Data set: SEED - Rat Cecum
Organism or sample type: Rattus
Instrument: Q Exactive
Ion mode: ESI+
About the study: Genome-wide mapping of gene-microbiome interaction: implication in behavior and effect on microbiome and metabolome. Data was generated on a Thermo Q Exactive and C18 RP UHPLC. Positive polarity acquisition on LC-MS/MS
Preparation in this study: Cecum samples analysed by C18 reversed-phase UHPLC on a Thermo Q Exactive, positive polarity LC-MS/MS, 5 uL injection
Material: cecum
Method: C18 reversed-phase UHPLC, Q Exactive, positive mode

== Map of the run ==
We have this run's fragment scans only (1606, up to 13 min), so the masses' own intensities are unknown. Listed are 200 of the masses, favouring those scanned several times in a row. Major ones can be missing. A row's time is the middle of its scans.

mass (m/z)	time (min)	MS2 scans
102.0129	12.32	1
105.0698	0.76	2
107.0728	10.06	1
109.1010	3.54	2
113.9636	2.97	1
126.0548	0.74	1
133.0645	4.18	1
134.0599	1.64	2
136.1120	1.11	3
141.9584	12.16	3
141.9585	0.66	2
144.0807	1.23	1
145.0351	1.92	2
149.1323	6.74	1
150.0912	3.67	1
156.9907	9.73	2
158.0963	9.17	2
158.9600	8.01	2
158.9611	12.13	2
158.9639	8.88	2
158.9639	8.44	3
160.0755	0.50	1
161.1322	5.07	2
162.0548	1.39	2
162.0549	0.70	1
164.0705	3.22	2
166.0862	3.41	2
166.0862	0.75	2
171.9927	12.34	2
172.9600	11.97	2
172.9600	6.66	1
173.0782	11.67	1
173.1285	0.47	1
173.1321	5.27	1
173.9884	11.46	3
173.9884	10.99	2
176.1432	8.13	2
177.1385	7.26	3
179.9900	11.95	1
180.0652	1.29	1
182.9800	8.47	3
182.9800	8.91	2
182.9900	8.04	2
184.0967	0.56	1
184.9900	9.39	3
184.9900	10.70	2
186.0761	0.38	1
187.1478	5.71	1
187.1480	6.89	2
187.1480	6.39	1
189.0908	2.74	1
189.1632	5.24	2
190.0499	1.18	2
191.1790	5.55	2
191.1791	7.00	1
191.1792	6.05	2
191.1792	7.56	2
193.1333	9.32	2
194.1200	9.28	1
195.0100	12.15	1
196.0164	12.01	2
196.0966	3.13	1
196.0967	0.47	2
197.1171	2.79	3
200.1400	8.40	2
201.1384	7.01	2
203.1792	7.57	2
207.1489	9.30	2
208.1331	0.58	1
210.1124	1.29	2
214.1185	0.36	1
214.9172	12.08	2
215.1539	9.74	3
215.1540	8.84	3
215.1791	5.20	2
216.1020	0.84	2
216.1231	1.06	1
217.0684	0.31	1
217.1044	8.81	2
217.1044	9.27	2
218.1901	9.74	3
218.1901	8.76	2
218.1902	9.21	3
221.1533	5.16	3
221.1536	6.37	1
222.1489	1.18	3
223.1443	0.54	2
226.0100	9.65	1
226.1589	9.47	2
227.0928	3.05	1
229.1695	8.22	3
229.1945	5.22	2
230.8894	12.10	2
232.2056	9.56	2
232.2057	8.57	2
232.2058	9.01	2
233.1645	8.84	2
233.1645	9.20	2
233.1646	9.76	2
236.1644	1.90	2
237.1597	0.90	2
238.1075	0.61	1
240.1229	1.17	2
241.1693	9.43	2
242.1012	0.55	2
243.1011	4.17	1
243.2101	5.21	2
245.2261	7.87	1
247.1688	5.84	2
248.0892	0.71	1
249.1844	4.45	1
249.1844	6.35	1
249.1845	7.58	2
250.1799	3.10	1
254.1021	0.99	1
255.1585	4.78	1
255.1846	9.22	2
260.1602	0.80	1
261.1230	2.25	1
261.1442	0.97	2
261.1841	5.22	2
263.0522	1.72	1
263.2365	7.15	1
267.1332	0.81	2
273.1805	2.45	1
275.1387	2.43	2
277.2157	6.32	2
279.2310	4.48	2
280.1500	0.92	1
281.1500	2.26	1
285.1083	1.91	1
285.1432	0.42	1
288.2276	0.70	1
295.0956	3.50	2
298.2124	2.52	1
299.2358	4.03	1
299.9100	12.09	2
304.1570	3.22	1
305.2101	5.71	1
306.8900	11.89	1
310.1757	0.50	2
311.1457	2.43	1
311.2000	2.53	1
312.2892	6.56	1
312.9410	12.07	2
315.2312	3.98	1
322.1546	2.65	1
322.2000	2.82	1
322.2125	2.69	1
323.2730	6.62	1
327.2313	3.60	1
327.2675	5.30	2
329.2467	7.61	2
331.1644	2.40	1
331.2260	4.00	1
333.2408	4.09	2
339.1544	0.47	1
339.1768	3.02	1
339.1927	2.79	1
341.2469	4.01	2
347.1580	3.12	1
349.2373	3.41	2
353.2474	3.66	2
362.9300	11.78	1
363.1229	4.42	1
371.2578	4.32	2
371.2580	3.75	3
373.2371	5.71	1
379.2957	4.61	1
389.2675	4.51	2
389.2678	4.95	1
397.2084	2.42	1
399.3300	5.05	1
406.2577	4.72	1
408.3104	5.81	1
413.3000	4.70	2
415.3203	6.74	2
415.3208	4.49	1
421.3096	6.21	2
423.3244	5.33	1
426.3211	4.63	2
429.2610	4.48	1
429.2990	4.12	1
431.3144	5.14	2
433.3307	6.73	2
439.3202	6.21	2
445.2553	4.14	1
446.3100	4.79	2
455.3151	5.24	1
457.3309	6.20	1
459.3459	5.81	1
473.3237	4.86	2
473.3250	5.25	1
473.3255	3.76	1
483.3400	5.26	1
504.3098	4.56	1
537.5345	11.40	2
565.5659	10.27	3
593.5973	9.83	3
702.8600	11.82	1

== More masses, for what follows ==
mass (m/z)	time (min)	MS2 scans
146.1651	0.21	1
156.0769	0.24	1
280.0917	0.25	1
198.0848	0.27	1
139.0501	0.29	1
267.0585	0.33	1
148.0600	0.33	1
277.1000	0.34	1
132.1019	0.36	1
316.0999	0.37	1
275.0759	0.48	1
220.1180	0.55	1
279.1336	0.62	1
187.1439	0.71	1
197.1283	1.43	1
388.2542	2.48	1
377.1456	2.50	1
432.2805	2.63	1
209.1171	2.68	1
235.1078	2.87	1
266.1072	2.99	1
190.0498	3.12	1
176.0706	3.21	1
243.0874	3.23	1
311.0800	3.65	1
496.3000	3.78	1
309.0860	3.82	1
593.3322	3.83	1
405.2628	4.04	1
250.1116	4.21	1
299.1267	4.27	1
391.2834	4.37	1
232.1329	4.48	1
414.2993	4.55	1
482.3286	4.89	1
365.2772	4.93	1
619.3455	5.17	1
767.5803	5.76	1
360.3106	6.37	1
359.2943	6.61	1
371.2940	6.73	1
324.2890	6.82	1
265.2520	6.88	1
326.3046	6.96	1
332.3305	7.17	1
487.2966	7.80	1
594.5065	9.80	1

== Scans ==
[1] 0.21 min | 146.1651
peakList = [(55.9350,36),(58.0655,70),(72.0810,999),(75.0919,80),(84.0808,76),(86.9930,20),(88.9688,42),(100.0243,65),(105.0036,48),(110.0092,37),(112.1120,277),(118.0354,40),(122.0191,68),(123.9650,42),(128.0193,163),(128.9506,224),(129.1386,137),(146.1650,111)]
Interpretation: [M+H]+ of C7H19N3: spermidine, NCCCCNCCCN. Class: Organonitrogen compounds.
Assigned peaks:
- 58.0655: C3H8N+
- 72.0810: C4H10N+ (*CCCCN)
- 75.0919: C3H11N2+
- 129.1386: C7H17N2+
- 146.1650: precursor
Chance of each structure for C7H19N3 [M+H]+:
- spermidine, NCCCCNCCCN 0.93
- not listed 0.07

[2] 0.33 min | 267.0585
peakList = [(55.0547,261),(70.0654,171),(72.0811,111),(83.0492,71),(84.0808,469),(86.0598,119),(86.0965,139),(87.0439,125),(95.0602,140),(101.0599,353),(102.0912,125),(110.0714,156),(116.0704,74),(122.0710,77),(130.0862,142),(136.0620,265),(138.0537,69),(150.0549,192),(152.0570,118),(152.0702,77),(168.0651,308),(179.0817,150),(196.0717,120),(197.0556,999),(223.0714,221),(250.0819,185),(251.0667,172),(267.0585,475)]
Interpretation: Tentatively Pseudouridine, O=c1[nH]cc(C2OC(CO)C(O)C2O)c(=O)[nH]1 (C9H12N2O6, [M+Na]+).
Assigned peaks:
- 55.0547: C4H7+
- 70.0654: C4H8N+
- 72.0811: C4H10N+
- 83.0492: C5H7O+
- 84.0808: C5H10N+
- 86.0598: C4H8NO+
- 87.0439: C4H7O2+
- 95.0602: C5H7N2+
- 101.0599: C5H9O2+
- 116.0704: C5H10NO2+
- 130.0862: C6H12NO2+
- 136.0620: C7H8N2O+•
- 150.0549: C8H8NO2+
- 152.0570: C7H8N2O2+•
- 152.0702: C8H10NO2+
- 168.0651: C8H10NO3+
- 197.0556: C8H9N2O4+
- 267.0585: precursor
Chance of each structure for C9H12N2O6 [M+Na]+:
- Pseudouridine, O=c1[nH]cc(C2OC(CO)C(O)C2O)c(=O)[nH]1 0.56
- not listed 0.44

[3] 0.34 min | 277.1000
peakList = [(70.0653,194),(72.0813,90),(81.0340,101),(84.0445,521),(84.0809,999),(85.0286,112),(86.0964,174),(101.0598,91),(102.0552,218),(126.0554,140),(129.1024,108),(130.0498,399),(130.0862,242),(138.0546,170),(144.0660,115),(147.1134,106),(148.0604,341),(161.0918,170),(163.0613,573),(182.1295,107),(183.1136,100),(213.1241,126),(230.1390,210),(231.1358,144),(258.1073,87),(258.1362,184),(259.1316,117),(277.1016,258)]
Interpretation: Tentatively .gamma.-Glutamyl-L-glutamic Acid, NC(CCC(=O)NC(CCC(=O)O)C(=O)O)C(=O)O or a related isomer (C10H16N2O7, [M+H]+).
Assigned peaks:
- 70.0653: C4H8N+
- 72.0813: C4H10N+
- 81.0340: C5H5O+
- 84.0445: C4H6NO+
- 84.0809: C5H10N+
- 85.0286: C4H5O2+
- 86.0964: C5H12N+
- 101.0598: C5H9O2+
- 102.0552: C4H8NO2+
- 126.0554: C6H8NO2+
- 129.1024: C6H13N2O+
- 130.0498: C5H8NO3+
- 130.0862: C6H12NO2+
- 138.0546: C7H8NO2+
- 144.0660: C6H10NO3+
- 147.1134: C6H15N2O2+
- 148.0604: C5H10NO4+
- 161.0918: C6H13N2O3+
- 277.1016: precursor

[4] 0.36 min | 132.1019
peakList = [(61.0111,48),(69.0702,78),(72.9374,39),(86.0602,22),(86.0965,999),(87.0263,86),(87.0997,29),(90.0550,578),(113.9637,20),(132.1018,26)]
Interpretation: Tentatively Leucine, CC(C)CC(N)C(=O)O or a related isomer (C6H13NO2, [M+H]+). Class: Carboxylic acids and derivatives.
Assigned peaks:
- 69.0702: C5H9+
- 86.0965: C5H12N+
- 90.0550: C3H8NO2+
- 132.1018: precursor

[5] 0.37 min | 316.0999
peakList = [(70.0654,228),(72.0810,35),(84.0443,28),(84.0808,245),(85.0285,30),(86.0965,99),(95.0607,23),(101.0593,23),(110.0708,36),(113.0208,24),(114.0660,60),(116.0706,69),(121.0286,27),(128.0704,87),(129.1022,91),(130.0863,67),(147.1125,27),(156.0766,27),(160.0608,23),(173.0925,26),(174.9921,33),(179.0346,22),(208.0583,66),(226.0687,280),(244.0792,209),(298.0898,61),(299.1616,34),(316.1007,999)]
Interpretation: Likely N-Acetylmuramic Acid, CC(=O)NC1C(O)OC(CO)C(O)C1OC(C)C(=O)O (C11H19NO8, [M+Na]+). Class: Organooxygen compounds.
Assigned peaks:
- 70.0654: C4H8N+
- 72.0810: C4H10N+
- 84.0443: C4H6NO+
- 84.0808: C5H10N+
- 85.0285: C4H5O2+
- 86.0965: C5H12N+
- 101.0593: C5H9O2+
- 113.0208: C3H6NaO3+
- 116.0706: C5H10NO2+
- 121.0286: C7H5O2+
- 128.0704: C6H10NO2+
- 130.0863: C6H12NO2+
- 160.0608: C6H10NO4+
- 173.0925: C10H14NaO+
- 179.0346: C9H7O4+
- 208.0583: C8H11NNaO4+
- 226.0687: C8H13NNaO5+
- 244.0792: C8H15NNaO6+
- 298.0898: C11H17NNaO7+
- 316.1007: precursor
Chance of each structure for C11H19NO8 [M+Na]+:
- N-Acetylmuramic Acid, CC(=O)NC1C(O)OC(CO)C(O)C1OC(C)C(=O)O 0.86
- not listed 0.14

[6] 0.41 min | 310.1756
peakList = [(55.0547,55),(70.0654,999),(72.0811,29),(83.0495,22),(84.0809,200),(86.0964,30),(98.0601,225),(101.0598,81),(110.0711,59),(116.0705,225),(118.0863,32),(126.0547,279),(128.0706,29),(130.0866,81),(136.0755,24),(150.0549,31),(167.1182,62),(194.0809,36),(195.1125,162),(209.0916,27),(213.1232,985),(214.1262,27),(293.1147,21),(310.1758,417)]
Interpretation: [M+H]+ of C15H23N3O4; probably Pro-Pro-Pro, O=C(O)C1CCCN1C(=O)C1CCCN1C(=O)C1CCCN1 or a near isomer. Class: Polypeptides.
Assigned peaks:
- 55.0547: C4H7+
- 70.0654: C4H8N+
- 84.0809: C5H10N+
- 98.0601: C5H8NO+
- 101.0598: C5H9O2+
- 110.0711: C5H8N3+
- 116.0705: C5H10NO2+
- 126.0547: C6H8NO2+
- 130.0866: C6H12NO2+
- 167.1182: C9H15N2O+
- 195.1125: C10H15N2O2+
- 213.1232: C10H17N2O3+
- 310.1758: precursor

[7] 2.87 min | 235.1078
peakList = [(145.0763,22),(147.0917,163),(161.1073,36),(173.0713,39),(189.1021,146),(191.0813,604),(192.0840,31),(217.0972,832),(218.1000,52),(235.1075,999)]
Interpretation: Tentatively 4-(2-hydroxyethyl)-6,7-dimethyl-1H-quinoxaline-2,3-dione, Cc1cc2[nH]c(=O)c(=O)n(CCO)c2cc1C (C12H14N2O3, [M+H]+).
Assigned peaks:
- 147.0917: C9H11N2+
- 161.1073: C10H13N2+
- 173.0713: C10H9N2O+
- 189.1021: C11H13N2O+
- 191.0813: C10H11N2O2+
- 217.0972: C12H13N2O2+
- 235.1075: precursor
Chance of each structure for C12H14N2O3 [M+H]+:
- 4-(2-hydroxyethyl)-6,7-dimethyl-1H-quinoxaline-2,3-dione, Cc1cc2[nH]c(=O)c(=O)n(CCO)c2cc1C 0.56
- not listed 0.44

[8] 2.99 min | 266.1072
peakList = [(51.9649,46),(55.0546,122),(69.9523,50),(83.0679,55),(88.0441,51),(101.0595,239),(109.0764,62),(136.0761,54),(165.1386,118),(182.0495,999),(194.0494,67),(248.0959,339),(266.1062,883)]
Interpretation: Tentatively CSc1nc(NCC=C(C)CO)c2[nH]cnc2n1 (C11H15N5OS, [M+H]+). Class: Imidazopyrimidines. A better scan would help confirm this.
Assigned peaks:
- 55.0546: C4H7+
- 109.0764: C6H9N2+
- 136.0761: C8H10NO+
- 182.0495: C6H8N5S+
- 194.0494: C7H8N5S+
- 248.0959: C11H14N5S+
- 266.1062: precursor
Chance of each structure for C11H15N5OS [M+H]+:
- CSc1nc(NCC=C(C)CO)c2[nH]cnc2n1 0.68
- not listed 0.32

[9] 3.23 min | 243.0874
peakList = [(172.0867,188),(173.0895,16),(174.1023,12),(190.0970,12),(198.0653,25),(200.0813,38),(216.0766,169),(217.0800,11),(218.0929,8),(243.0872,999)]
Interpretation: C12H10N4O2, seen as [M+H]+. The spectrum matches lumichrome, Cc1cc2nc3[nH]c(=O)[nH]c(=O)c3nc2cc1C (MSI level 2). Compound class: Organoheterocyclic compounds / Pteridines and derivatives.
Assigned peaks:
- 172.0867: C10H10N3+
- 198.0653: C11H8N3O+
- 200.0813: C11H10N3O+
- 216.0766: C11H10N3O2+
- 243.0872: precursor

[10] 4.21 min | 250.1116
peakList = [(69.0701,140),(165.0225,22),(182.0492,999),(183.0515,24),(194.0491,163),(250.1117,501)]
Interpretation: Tentatively N-(3-methylbut-2-enyl)-2-methylsulfanyl-7H-purin-6-amine, CSc1nc(NCC=C(C)C)c2[nH]cnc2n1 (C11H15N5S, [M+H]+).
Assigned peaks:
- 69.0701: C5H9+
- 182.0492: C6H8N5S+
- 194.0491: C7H8N5S+
- 250.1117: precursor
Chance of each structure for C11H15N5S [M+H]+:
- N-(3-methylbut-2-enyl)-2-methylsulfanyl-7H-purin-6-amine, CSc1nc(NCC=C(C)C)c2[nH]cnc2n1 0.62
- not listed 0.38

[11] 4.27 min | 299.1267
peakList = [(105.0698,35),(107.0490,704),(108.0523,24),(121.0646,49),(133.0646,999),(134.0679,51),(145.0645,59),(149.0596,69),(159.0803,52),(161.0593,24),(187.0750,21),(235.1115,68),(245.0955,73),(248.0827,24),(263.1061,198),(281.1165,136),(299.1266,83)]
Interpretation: Level 2: Enterolactone | C18H18O4 | [M+H]+ | O=C1OCC(Cc2cccc(O)c2)C1Cc1cccc(O)c1. (Lignans, neolignans and related compounds / Furanoid lignans).
Assigned peaks:
- 105.0698: C8H9+
- 107.0490: C7H7O+ (*Cc1cccc(O)c1)
- 121.0646: C8H9O+
- 133.0646: C9H9O+
- 145.0645: C10H9O+
- 149.0596: C9H9O2+
- 159.0803: C11H11O+
- 161.0593: C10H9O2+
- 187.0750: C12H11O2+
- 235.1115: C17H15O+
- 245.0955: C18H13O+
- 263.1061: C18H15O2+
- 281.1165: C18H17O3+
- 299.1266: precursor

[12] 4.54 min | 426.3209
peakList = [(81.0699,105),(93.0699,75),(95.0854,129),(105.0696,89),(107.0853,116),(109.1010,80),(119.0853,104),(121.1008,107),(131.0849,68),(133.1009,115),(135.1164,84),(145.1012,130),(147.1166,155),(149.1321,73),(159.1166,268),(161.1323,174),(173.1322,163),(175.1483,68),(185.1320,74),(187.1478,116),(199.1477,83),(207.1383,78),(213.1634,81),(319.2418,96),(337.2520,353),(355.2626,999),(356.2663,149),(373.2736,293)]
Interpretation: Likely Muricholic acid, CC(CCC(=O)O)C1CCC2C3C(O)C(O)C4CC(O)CCC4(C)C3CCC12C (C24H40O5, [M+NH4]+). Class: Steroids and steroid derivatives.
Assigned peaks:
- 81.0699: C6H9+
- 93.0699: C7H9+
- 95.0854: C7H11+
- 105.0696: C8H9+
- 107.0853: C8H11+
- 109.1010: C8H13+
- 119.0853: C9H11+
- 121.1008: C9H13+
- 131.0849: C10H11+
- 133.1009: C10H13+
- 135.1164: C10H15+
- 145.1012: C11H13+
- 147.1166: C11H15+
- 149.1321: C11H17+
- 159.1166: C12H15+
- 161.1323: C12H17+
- 173.1322: C13H17+
- 175.1483: C13H19+
- 185.1320: C14H17+
- 187.1478: C14H19+
- 199.1477: C15H19+
- 207.1383: C13H19O2+
- 213.1634: C16H21+
- 337.2520: C24H33O+
- 355.2626: C24H35O2+
- 373.2736: C24H37O3+
Chance of each structure for C24H40O5 [M+NH4]+:
- Muricholic acid, CC(CCC(=O)O)C1CCC2C3C(O)C(O)C4CC(O)CCC4(C)C3CCC12C 0.73
- CC(CCC(=O)O)C1CCC2C3C(O)CC4CC(O)CCC4(C)C3C(O)CC12C 0.05
- not listed 0.22

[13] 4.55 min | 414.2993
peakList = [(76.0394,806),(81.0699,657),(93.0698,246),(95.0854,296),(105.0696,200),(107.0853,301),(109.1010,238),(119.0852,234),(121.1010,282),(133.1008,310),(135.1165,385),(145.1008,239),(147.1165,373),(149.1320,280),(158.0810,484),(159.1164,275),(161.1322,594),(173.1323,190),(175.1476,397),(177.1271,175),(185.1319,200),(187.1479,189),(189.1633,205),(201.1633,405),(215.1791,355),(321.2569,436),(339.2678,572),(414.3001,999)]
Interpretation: C26H43NO5, seen as [M+H-2H2O]+. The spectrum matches Glycoursodeoxycholic acid, CC(CCC(=O)NCC(=O)O)C1CCC2C3C(O)CC4CC(O)CCC4(C)C3CCC12C (MSI level 2). Class: Lipids and lipid-like molecules / Steroids and steroid derivatives.
Assigned peaks:
- 76.0394: C2H6NO2+
- 81.0699: C6H9+
- 93.0698: C7H9+
- 95.0854: C7H11+
- 105.0696: C8H9+
- 107.0853: C8H11+
- 109.1010: C8H13+
- 119.0852: C9H11+
- 121.1010: C9H13+
- 133.1008: C10H13+
- 135.1165: C10H15+
- 145.1008: C11H13+
- 147.1165: C11H15+
- 149.1320: C11H17+
- 158.0810: C7H12NO3+ (*C(C)CCC(=O)NCC(=O)O)
- 159.1164: C12H15+
- 161.1322: C12H17+
- 173.1323: C13H17+
- 175.1476: C13H19+
- 177.1271: C12H17O+
- 185.1319: C14H17+
- 187.1479: C14H19+
- 189.1633: C14H21+
- 201.1633: C15H21+
- 215.1791: C16H23+
- 321.2569: C24H33+
- 339.2678: C24H35O+
- 414.3001: precursor

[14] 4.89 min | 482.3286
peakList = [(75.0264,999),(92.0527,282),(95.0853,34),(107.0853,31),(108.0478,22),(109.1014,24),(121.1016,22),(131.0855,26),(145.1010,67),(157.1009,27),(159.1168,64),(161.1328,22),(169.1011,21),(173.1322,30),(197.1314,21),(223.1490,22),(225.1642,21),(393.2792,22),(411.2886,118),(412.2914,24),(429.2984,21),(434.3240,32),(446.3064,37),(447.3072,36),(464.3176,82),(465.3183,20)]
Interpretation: Tentatively CSCCNC(=O)CCC(C)C1CCC2C3C(O)C(O)C4CC(O)CCC4(C)C3CCC12C or a related isomer (C27H47NO4S, [M+H]+). Class: Steroids and steroid derivatives.
Assigned peaks:
- 75.0264: C3H7S+
- 92.0527: C3H10NS+
- 145.1010: C11H13+
- 159.1168: C12H15+
- 464.3176: C27H46NO3S+
Chance of each structure for C27H47NO4S [M+H]+:
- CSCCNC(=O)CCC(C)C1CCC2C3C(O)C(O)C4CC(O)CCC4(C)C3CCC12C 0.41
- CSCCNC(=O)CCC(C)C1CCC2C3C(O)CC4CC(O)CCC4(C)C3CC(O)C12C 0.23
- not listed 0.36

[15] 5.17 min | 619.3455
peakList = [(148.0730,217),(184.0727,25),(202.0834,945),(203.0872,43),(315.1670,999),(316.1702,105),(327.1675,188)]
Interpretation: Likely Stercobilinogen, CCC1C(=O)NC(Cc2[nH]c(Cc3[nH]c(CC4NC(=O)C(C)C4CC)c(C)c3CCC(=O)O)c(CCC(=O)O)c2C)C1C (C33H48N4O6, [M+Na]+).
Assigned peaks:
- 148.0730: C7H11NNaO+
- 202.0834: C10H13NNaO2+
Chance of each structure for C33H48N4O6 [M+Na]+:
- Stercobilinogen, CCC1C(=O)NC(Cc2[nH]c(Cc3[nH]c(CC4NC(=O)C(C)C4CC)c(C)c3CCC(=O)O)c(CCC(=O)O)c2C)C1C 0.77
- not listed 0.23

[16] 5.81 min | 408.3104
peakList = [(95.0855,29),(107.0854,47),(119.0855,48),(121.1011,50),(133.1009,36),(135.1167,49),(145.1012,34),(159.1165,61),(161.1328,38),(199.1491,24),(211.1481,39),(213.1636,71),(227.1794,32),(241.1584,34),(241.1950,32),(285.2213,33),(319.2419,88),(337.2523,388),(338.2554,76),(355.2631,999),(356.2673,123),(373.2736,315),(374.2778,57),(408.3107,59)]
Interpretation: Tentatively 7alpha-hydroxy-3-oxo-5beta-cholan-24-oate, CC(CCC(=O)O)C1CCC2C3C(O)CC4CC(=O)CCC4(C)C3CCC12C or a related isomer (C24H38O4, [M+NH4]+). Class: Steroids and steroid derivatives.
Assigned peaks:
- 107.0854: C8H11+
- 119.0855: C9H11+
- 121.1011: C9H13+
- 135.1167: C10H15+
- 159.1165: C12H15+
- 213.1636: C16H21+
- 319.2419: C24H31+
- 337.2523: C24H33O+
- 355.2631: C24H35O2+
- 373.2736: C24H37O3+
- 408.3107: precursor

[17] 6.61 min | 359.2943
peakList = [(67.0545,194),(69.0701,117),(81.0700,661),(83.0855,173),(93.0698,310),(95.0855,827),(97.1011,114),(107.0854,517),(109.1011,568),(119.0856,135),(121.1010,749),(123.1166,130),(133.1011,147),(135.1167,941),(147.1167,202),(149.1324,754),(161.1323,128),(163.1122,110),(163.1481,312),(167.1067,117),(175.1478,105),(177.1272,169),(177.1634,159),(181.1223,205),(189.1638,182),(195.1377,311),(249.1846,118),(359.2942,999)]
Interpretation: Lithocholic acid, C24H40O3, [M+H-H2O]+, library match (level 2). SMILES CC(CCC(=O)O)C1CCC2C3CCC4CC(O)CCC4(C)C3CCC12C. (Steroids and steroid derivatives).
Assigned peaks:
- 67.0545: C5H7+
- 69.0701: C5H9+
- 81.0700: C6H9+
- 83.0855: C6H11+
- 93.0698: C7H9+
- 95.0855: C7H11+
- 97.1011: C7H13+
- 107.0854: C8H11+
- 109.1011: C8H13+
- 119.0856: C9H11+
- 121.1010: C9H13+
- 123.1166: C9H15+
- 133.1011: C10H13+
- 135.1167: C10H15+
- 147.1167: C11H15+
- 149.1324: C11H17+
- 161.1323: C12H17+
- 163.1122: C11H15O+
- 163.1481: C12H19+
- 167.1067: C10H15O2+
- 175.1478: C13H19+
- 177.1272: C12H17O+
- 177.1634: C13H21+
- 181.1223: C11H17O2+
- 189.1638: C14H21+
- 195.1377: C12H19O2+
- 249.1846: C16H25O2+
- 359.2942: precursor

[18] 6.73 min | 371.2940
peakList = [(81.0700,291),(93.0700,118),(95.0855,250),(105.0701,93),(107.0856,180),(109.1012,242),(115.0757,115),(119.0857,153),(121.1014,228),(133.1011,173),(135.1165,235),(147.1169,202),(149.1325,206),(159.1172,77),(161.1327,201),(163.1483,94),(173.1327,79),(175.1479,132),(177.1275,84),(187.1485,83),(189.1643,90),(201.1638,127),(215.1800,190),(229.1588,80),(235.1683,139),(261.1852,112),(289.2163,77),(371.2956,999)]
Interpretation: [M+H-2H2O]+ of C25H42O4; probably Methyl Deoxycholate, COC(=O)CCC(C)C1CCC2C3CCC4CC(O)CCC4(C)C3CC(O)C12C or a near isomer. Class: Steroids and steroid derivatives.
Assigned peaks:
- 81.0700: C6H9+
- 93.0700: C7H9+
- 95.0855: C7H11+
- 105.0701: C8H9+
- 107.0856: C8H11+
- 109.1012: C8H13+
- 115.0757: C6H11O2+
- 119.0857: C9H11+
- 121.1014: C9H13+
- 133.1011: C10H13+
- 135.1165: C10H15+
- 147.1169: C11H15+
- 149.1325: C11H17+
- 159.1172: C12H15+
- 161.1327: C12H17+
- 163.1483: C12H19+
- 173.1327: C13H17+
- 175.1479: C13H19+
- 177.1275: C12H17O+
- 187.1485: C14H19+
- 189.1643: C14H21+
- 201.1638: C15H21+
- 215.1800: C16H23+
- 229.1588: C16H21O+
- 235.1683: C15H23O2+
- 261.1852: C17H25O2+
- 289.2163: C19H29O2+
- 371.2956: precursor
Chance of each structure:
- Methyl Deoxycholate, COC(=O)CCC(C)C1CCC2C3CCC4CC(O)CCC4(C)C3CC(O)C12C as [M+H-2H2O]+ 0.24
- COC(=O)CCC(C)C1CCC2C3C(O)CC4CC(O)CCC4(C)C3CCC12C as [M+H-2H2O]+ 0.06
- COC(=O)CCC(C)C1CCC2C3CCC4C=CCCC4(C)C3CC(O)C12C as [M+H-H2O]+ 0.05
- COC(=O)CCC(C)C1CCC2C3CCC4CC(O)CCC4(C)C3C(O)CC12C as [M+H-2H2O]+ 0.05
- CC(CCC(=O)O)C1(C)CCC2C3C(O)CC4CC(O)CCC4(C)C3CCC21C as [M+H-2H2O]+ 0.03
- not listed 0.57

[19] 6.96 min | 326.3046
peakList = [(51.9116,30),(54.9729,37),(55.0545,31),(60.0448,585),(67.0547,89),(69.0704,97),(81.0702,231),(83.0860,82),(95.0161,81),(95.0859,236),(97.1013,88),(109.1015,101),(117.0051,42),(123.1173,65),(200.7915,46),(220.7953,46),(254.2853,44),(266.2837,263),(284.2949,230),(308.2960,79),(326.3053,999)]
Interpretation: Likely the lipid Cer 20:0;O2 (C20H41NO3, [M+H-H2O]+).
Assigned peaks:
- 55.0545: C4H7+
- 60.0448: C2H6NO+
- 67.0547: C5H7+
- 69.0704: C5H9+
- 81.0702: C6H9+
- 83.0860: C6H11+
- 95.0859: C7H11+
- 97.1013: C7H13+
- 109.1015: C8H13+
- 123.1173: C9H15+
- 266.2837: C18H36N+
- 284.2949: C18H38NO+
- 326.3053: precursor

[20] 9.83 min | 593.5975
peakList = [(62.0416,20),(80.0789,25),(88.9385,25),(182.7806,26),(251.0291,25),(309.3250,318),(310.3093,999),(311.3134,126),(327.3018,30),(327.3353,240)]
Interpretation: [M+H]+ of C38H76N2O2; probably CCCCCCCCCCCCCCCCCC(=O)NCCNC(=O)CCCCCCCCCCCCCCCCC or a near isomer. Class: Fatty Acyls.
Assigned peaks:
- 309.3250: C20H41N2+
- 310.3093: C20H40NO+
- 327.3353: C20H43N2O+

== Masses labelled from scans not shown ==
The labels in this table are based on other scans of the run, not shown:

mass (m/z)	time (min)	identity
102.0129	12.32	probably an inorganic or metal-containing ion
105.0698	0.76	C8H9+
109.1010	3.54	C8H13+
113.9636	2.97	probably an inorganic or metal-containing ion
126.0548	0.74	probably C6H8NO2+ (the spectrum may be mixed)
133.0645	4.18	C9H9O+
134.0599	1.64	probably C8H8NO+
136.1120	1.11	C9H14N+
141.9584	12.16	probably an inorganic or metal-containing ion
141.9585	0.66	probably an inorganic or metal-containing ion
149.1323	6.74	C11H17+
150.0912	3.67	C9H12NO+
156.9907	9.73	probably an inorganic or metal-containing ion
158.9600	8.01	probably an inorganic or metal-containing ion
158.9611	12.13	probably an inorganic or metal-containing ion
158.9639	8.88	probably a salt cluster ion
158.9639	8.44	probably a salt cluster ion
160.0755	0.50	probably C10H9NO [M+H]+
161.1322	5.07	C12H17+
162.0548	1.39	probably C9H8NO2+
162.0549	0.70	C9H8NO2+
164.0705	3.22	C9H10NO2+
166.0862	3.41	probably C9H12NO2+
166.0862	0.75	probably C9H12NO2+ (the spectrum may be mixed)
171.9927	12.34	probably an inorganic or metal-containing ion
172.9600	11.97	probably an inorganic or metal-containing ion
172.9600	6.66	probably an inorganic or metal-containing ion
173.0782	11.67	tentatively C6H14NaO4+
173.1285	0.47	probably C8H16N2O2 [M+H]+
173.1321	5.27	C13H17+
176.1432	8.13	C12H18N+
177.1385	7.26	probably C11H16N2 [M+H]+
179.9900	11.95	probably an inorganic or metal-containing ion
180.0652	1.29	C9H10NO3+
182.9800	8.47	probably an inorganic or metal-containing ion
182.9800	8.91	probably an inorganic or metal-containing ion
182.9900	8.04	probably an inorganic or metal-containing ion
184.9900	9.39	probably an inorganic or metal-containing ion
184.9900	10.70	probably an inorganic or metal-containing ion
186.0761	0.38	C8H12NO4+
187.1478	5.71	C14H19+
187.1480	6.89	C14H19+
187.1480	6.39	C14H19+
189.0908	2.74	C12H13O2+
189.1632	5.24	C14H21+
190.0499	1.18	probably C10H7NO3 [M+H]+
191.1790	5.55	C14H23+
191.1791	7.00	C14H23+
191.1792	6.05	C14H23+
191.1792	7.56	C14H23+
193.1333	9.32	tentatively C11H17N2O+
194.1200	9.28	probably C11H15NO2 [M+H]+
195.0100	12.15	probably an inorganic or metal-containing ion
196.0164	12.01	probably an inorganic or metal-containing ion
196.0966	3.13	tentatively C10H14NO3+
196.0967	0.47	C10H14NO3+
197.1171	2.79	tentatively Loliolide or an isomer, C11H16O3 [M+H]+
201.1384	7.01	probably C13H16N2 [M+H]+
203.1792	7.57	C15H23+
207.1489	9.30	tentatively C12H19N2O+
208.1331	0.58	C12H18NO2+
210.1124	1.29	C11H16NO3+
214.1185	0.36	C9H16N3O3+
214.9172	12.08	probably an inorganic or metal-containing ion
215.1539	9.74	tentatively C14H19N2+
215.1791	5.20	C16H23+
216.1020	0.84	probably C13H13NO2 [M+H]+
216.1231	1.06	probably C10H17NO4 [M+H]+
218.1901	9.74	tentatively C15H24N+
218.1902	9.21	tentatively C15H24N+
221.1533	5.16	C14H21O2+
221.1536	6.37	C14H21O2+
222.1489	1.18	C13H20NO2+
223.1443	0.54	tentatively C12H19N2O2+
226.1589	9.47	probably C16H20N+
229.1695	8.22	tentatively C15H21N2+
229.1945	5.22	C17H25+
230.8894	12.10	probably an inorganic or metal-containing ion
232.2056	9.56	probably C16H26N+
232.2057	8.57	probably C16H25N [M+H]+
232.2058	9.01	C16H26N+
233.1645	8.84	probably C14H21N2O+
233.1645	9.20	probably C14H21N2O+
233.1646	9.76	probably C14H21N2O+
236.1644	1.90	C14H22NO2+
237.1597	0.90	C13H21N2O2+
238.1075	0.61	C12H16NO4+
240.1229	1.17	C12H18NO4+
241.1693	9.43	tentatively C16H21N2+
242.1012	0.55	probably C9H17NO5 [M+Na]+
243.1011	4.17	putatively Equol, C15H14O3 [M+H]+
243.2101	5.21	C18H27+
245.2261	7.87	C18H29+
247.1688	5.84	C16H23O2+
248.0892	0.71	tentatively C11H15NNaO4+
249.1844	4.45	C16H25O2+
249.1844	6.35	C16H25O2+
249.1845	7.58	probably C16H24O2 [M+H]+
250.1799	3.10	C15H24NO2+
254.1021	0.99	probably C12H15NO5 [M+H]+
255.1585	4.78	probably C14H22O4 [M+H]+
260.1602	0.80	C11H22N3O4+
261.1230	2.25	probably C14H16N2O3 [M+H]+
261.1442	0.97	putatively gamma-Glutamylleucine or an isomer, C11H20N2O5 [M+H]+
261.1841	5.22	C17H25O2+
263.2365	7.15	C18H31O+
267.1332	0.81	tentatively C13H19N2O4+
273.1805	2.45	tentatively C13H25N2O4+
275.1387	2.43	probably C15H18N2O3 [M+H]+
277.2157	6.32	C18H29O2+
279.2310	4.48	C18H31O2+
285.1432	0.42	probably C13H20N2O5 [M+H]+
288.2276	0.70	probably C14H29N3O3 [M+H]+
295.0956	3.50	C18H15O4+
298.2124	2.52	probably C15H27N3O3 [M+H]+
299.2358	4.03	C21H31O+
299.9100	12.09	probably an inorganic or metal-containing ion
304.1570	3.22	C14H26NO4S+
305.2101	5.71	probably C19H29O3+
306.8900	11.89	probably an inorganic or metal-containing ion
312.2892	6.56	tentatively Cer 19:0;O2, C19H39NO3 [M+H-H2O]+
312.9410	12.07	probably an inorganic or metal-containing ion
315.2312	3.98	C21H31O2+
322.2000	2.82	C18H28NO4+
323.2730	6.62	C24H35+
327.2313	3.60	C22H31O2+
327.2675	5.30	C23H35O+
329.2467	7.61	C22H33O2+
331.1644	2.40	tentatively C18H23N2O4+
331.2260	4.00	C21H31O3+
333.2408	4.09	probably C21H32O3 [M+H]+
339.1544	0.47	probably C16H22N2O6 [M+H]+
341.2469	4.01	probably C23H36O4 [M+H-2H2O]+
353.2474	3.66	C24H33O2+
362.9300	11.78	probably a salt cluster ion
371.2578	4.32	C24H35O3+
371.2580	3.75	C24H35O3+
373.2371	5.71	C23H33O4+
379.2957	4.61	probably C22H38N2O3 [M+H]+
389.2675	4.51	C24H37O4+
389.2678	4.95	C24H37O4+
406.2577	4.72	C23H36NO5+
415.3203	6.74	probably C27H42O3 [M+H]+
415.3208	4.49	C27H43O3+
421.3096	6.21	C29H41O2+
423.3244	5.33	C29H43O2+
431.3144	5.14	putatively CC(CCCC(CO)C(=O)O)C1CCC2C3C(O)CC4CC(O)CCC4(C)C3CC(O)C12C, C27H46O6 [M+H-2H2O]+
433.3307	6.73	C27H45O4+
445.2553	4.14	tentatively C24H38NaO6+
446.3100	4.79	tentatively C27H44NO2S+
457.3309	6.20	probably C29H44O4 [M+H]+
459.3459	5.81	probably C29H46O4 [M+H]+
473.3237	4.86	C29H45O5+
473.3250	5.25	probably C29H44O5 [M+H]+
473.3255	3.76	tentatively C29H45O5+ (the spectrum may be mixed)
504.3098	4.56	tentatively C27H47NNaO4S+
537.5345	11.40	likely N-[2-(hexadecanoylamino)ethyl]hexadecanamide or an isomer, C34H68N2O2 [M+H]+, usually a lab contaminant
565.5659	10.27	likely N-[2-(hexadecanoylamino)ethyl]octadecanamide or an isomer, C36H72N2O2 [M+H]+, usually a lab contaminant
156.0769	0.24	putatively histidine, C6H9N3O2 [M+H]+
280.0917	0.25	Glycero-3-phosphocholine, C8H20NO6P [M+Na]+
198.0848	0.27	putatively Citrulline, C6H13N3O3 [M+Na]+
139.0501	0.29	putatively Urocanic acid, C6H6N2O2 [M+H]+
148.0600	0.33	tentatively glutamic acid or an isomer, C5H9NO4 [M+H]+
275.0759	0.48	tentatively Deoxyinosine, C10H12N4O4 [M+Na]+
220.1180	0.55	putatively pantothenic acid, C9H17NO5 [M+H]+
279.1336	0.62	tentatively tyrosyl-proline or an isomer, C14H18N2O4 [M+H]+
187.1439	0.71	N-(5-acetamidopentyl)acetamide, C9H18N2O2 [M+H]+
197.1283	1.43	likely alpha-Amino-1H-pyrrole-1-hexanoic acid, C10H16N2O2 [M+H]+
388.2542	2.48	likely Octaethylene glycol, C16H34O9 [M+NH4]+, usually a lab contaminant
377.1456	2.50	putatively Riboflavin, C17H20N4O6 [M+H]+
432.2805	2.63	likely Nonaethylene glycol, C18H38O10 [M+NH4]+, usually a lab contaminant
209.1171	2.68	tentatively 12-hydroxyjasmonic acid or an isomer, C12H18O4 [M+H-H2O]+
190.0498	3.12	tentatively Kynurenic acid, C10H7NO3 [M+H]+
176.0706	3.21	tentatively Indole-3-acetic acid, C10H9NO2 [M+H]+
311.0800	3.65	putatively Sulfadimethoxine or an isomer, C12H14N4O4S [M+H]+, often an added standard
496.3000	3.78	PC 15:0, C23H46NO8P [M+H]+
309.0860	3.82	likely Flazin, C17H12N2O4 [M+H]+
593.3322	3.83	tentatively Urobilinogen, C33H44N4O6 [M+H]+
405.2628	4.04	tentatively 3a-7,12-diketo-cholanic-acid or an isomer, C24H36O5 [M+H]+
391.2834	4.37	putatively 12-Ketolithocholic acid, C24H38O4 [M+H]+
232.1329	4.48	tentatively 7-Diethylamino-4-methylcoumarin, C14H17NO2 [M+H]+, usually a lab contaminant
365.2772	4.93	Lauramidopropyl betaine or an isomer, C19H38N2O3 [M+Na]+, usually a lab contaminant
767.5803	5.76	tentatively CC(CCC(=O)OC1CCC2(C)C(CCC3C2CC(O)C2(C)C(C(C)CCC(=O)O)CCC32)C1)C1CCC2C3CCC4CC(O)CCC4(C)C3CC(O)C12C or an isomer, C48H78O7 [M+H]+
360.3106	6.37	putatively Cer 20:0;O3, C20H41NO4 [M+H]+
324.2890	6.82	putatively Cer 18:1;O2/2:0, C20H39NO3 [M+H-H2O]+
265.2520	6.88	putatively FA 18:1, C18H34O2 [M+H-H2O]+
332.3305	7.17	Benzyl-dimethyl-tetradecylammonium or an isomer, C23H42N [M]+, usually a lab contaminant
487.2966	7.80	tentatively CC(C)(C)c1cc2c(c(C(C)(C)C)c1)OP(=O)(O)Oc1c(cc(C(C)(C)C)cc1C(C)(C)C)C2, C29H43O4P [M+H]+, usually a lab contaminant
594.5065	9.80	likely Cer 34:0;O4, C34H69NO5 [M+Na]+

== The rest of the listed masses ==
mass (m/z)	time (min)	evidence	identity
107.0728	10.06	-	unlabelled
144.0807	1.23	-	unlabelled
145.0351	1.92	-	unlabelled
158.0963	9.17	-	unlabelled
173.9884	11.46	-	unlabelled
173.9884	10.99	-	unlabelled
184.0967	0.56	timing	probably [M+H-2H2O]+ of the molecule that gives 220.1180 (putatively pantothenic acid)
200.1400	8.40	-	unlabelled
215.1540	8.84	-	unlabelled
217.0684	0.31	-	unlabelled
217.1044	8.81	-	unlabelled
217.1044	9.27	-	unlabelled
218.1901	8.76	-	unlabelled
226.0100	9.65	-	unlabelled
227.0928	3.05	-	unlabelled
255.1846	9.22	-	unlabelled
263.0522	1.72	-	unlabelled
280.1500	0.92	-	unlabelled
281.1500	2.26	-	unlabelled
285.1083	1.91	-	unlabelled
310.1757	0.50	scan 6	likely Pro-Pro-Pro or an isomer, C15H23N3O4 [M+H]+
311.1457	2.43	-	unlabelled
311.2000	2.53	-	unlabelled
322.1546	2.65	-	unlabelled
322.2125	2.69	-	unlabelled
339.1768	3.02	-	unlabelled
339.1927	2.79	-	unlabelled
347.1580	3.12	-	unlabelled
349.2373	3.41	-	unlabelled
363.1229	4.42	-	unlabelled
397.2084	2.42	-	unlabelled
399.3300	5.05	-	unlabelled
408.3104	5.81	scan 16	tentatively 7alpha-hydroxy-3-oxo-5beta-cholan-24-oate or an isomer, C24H38O4 [M+NH4]+
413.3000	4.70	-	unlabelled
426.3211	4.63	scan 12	likely Muricholic acid, C24H40O5 [M+NH4]+
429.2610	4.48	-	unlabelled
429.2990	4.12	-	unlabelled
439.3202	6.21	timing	probably [M+H-H2O]+ of the molecule that gives 457.3309 (C29H44O4)
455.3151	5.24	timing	probably [M+H-H2O]+ of the molecule that gives 473.3250 (C29H44O5)
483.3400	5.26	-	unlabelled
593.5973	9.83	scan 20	likely CCCCCCCCCCCCCCCCCC(=O)NCCNC(=O)CCCCCCCCCCCCCCCCC or an isomer, C38H76N2O2 [M+H]+, usually a lab contaminant
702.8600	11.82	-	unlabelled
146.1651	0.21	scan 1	spermidine, C7H19N3 [M+H]+
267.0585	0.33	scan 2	tentatively Pseudouridine, C9H12N2O6 [M+Na]+
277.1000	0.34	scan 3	tentatively .gamma.-Glutamyl-L-glutamic Acid or an isomer, C10H16N2O7 [M+H]+
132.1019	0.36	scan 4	tentatively Leucine or an isomer, C6H13NO2 [M+H]+
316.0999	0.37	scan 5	likely N-Acetylmuramic Acid, C11H19NO8 [M+Na]+
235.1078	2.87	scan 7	tentatively 4-(2-hydroxyethyl)-6,7-dimethyl-1H-quinoxaline-2,3-dione, C12H14N2O3 [M+H]+
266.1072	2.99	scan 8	tentatively CSc1nc(NCC=C(C)CO)c2[nH]cnc2n1, C11H15N5OS [M+H]+
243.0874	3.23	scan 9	putatively lumichrome, C12H10N4O2 [M+H]+
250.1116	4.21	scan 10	tentatively N-(3-methylbut-2-enyl)-2-methylsulfanyl-7H-purin-6-amine, C11H15N5S [M+H]+
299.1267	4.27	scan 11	putatively Enterolactone, C18H18O4 [M+H]+
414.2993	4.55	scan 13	putatively Glycoursodeoxycholic acid, C26H43NO5 [M+H-2H2O]+
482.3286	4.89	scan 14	tentatively CSCCNC(=O)CCC(C)C1CCC2C3C(O)C(O)C4CC(O)CCC4(C)C3CCC12C or an isomer, C27H47NO4S [M+H]+
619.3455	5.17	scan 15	likely Stercobilinogen, C33H48N4O6 [M+Na]+
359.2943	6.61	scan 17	putatively Lithocholic acid, C24H40O3 [M+H-H2O]+
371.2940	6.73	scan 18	likely Methyl Deoxycholate or an isomer, C25H42O4 [M+H-2H2O]+
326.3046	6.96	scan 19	likely Cer 20:0;O2, C20H41NO3 [M+H-H2O]+

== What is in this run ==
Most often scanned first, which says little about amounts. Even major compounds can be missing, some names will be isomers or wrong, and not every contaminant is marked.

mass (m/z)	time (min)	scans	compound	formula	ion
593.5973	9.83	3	likely CCCCCCCCCCCCCCCCCC(=O)NCCNC(=O)CCCCCCCCCCCCCCCCC or an isomer, usually a lab contaminant	C38H76N2O2	[M+H]+
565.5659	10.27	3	likely N-[2-(hexadecanoylamino)ethyl]octadecanamide or an isomer, usually a lab contaminant	C36H72N2O2	[M+H]+
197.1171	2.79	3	tentatively Loliolide or an isomer	C11H16O3	[M+H]+
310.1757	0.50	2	likely Pro-Pro-Pro or an isomer	C15H23N3O4	[M+H]+
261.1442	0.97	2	putatively gamma-Glutamylleucine or an isomer	C11H20N2O5	[M+H]+
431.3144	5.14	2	putatively CC(CCCC(CO)C(=O)O)C1CCC2C3C(O)CC4CC(O)CCC4(C)C3CC(O)C12C	C27H46O6	[M+H-2H2O]+
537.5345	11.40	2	likely N-[2-(hexadecanoylamino)ethyl]hexadecanamide or an isomer, usually a lab contaminant	C34H68N2O2	[M+H]+
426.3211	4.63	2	likely Muricholic acid	C24H40O5	[M+NH4]+
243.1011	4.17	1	putatively Equol	C15H14O3	[M+H]+
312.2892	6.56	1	tentatively Cer 19:0;O2	C19H39NO3	[M+H-H2O]+
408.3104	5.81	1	tentatively 7alpha-hydroxy-3-oxo-5beta-cholan-24-oate or an isomer	C24H38O4	[M+NH4]+
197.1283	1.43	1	likely alpha-Amino-1H-pyrrole-1-hexanoic acid	C10H16N2O2	[M+H]+
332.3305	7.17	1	Benzyl-dimethyl-tetradecylammonium or an isomer, usually a lab contaminant	C23H42N	[M]+
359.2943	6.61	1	putatively Lithocholic acid	C24H40O3	[M+H-H2O]+
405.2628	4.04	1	tentatively 3a-7,12-diketo-cholanic-acid or an isomer	C24H36O5	[M+H]+
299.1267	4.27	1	putatively Enterolactone	C18H18O4	[M+H]+
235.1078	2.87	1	tentatively 4-(2-hydroxyethyl)-6,7-dimethyl-1H-quinoxaline-2,3-dione	C12H14N2O3	[M+H]+
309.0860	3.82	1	likely Flazin	C17H12N2O4	[M+H]+
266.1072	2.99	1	tentatively CSc1nc(NCC=C(C)CO)c2[nH]cnc2n1	C11H15N5OS	[M+H]+
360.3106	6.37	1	putatively Cer 20:0;O3	C20H41NO4	[M+H]+
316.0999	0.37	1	likely N-Acetylmuramic Acid	C11H19NO8	[M+Na]+
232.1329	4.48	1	tentatively 7-Diethylamino-4-methylcoumarin, usually a lab contaminant	C14H17NO2	[M+H]+
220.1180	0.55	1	putatively pantothenic acid	C9H17NO5	[M+H]+
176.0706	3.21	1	tentatively Indole-3-acetic acid	C10H9NO2	[M+H]+
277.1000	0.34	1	tentatively .gamma.-Glutamyl-L-glutamic Acid or an isomer	C10H16N2O7	[M+H]+
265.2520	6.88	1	putatively FA 18:1	C18H34O2	[M+H-H2O]+
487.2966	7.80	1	tentatively CC(C)(C)c1cc2c(c(C(C)(C)C)c1)OP(=O)(O)Oc1c(cc(C(C)(C)C)cc1C(C)(C)C)C2, usually a lab contaminant	C29H43O4P	[M+H]+
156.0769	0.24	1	putatively histidine	C6H9N3O2	[M+H]+
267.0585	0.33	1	tentatively Pseudouridine	C9H12N2O6	[M+Na]+
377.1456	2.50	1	putatively Riboflavin	C17H20N4O6	[M+H]+
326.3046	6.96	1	likely Cer 20:0;O2	C20H41NO3	[M+H-H2O]+
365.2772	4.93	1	Lauramidopropyl betaine or an isomer, usually a lab contaminant	C19H38N2O3	[M+Na]+
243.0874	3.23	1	putatively lumichrome	C12H10N4O2	[M+H]+
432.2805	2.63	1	likely Nonaethylene glycol, usually a lab contaminant	C18H38O10	[M+NH4]+
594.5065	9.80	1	likely Cer 34:0;O4	C34H69NO5	[M+Na]+
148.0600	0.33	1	tentatively glutamic acid or an isomer	C5H9NO4	[M+H]+
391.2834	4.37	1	putatively 12-Ketolithocholic acid	C24H38O4	[M+H]+
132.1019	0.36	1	tentatively Leucine or an isomer	C6H13NO2	[M+H]+
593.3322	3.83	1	tentatively Urobilinogen	C33H44N4O6	[M+H]+
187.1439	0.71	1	N-(5-acetamidopentyl)acetamide	C9H18N2O2	[M+H]+
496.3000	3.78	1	PC 15:0	C23H46NO8P	[M+H]+
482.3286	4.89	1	tentatively CSCCNC(=O)CCC(C)C1CCC2C3C(O)C(O)C4CC(O)CCC4(C)C3CCC12C or an isomer	C27H47NO4S	[M+H]+
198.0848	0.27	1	putatively Citrulline	C6H13N3O3	[M+Na]+
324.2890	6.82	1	putatively Cer 18:1;O2/2:0	C20H39NO3	[M+H-H2O]+
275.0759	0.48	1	tentatively Deoxyinosine	C10H12N4O4	[M+Na]+
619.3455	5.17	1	likely Stercobilinogen	C33H48N4O6	[M+Na]+
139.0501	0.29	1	putatively Urocanic acid	C6H6N2O2	[M+H]+
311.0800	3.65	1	putatively Sulfadimethoxine or an isomer, often an added standard	C12H14N4O4S	[M+H]+
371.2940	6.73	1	likely Methyl Deoxycholate or an isomer	C25H42O4	[M+H-2H2O]+
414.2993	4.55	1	putatively Glycoursodeoxycholic acid	C26H43NO5	[M+H-2H2O]+
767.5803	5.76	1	tentatively CC(CCC(=O)OC1CCC2(C)C(CCC3C2CC(O)C2(C)C(C(C)CCC(=O)O)CCC32)C1)C1CCC2C3CCC4CC(O)CCC4(C)C3CC(O)C12C or an isomer	C48H78O7	[M+H]+
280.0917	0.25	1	Glycero-3-phosphocholine	C8H20NO6P	[M+Na]+
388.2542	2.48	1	likely Octaethylene glycol, usually a lab contaminant	C16H34O9	[M+NH4]+
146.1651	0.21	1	spermidine	C7H19N3	[M+H]+
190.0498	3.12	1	tentatively Kynurenic acid	C10H7NO3	[M+H]+
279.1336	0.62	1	tentatively tyrosyl-proline or an isomer	C14H18N2O4	[M+H]+
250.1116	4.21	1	tentatively N-(3-methylbut-2-enyl)-2-methylsulfanyl-7H-purin-6-amine	C11H15N5S	[M+H]+
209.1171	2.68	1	tentatively 12-hydroxyjasmonic acid or an isomer	C12H18O4	[M+H-H2O]+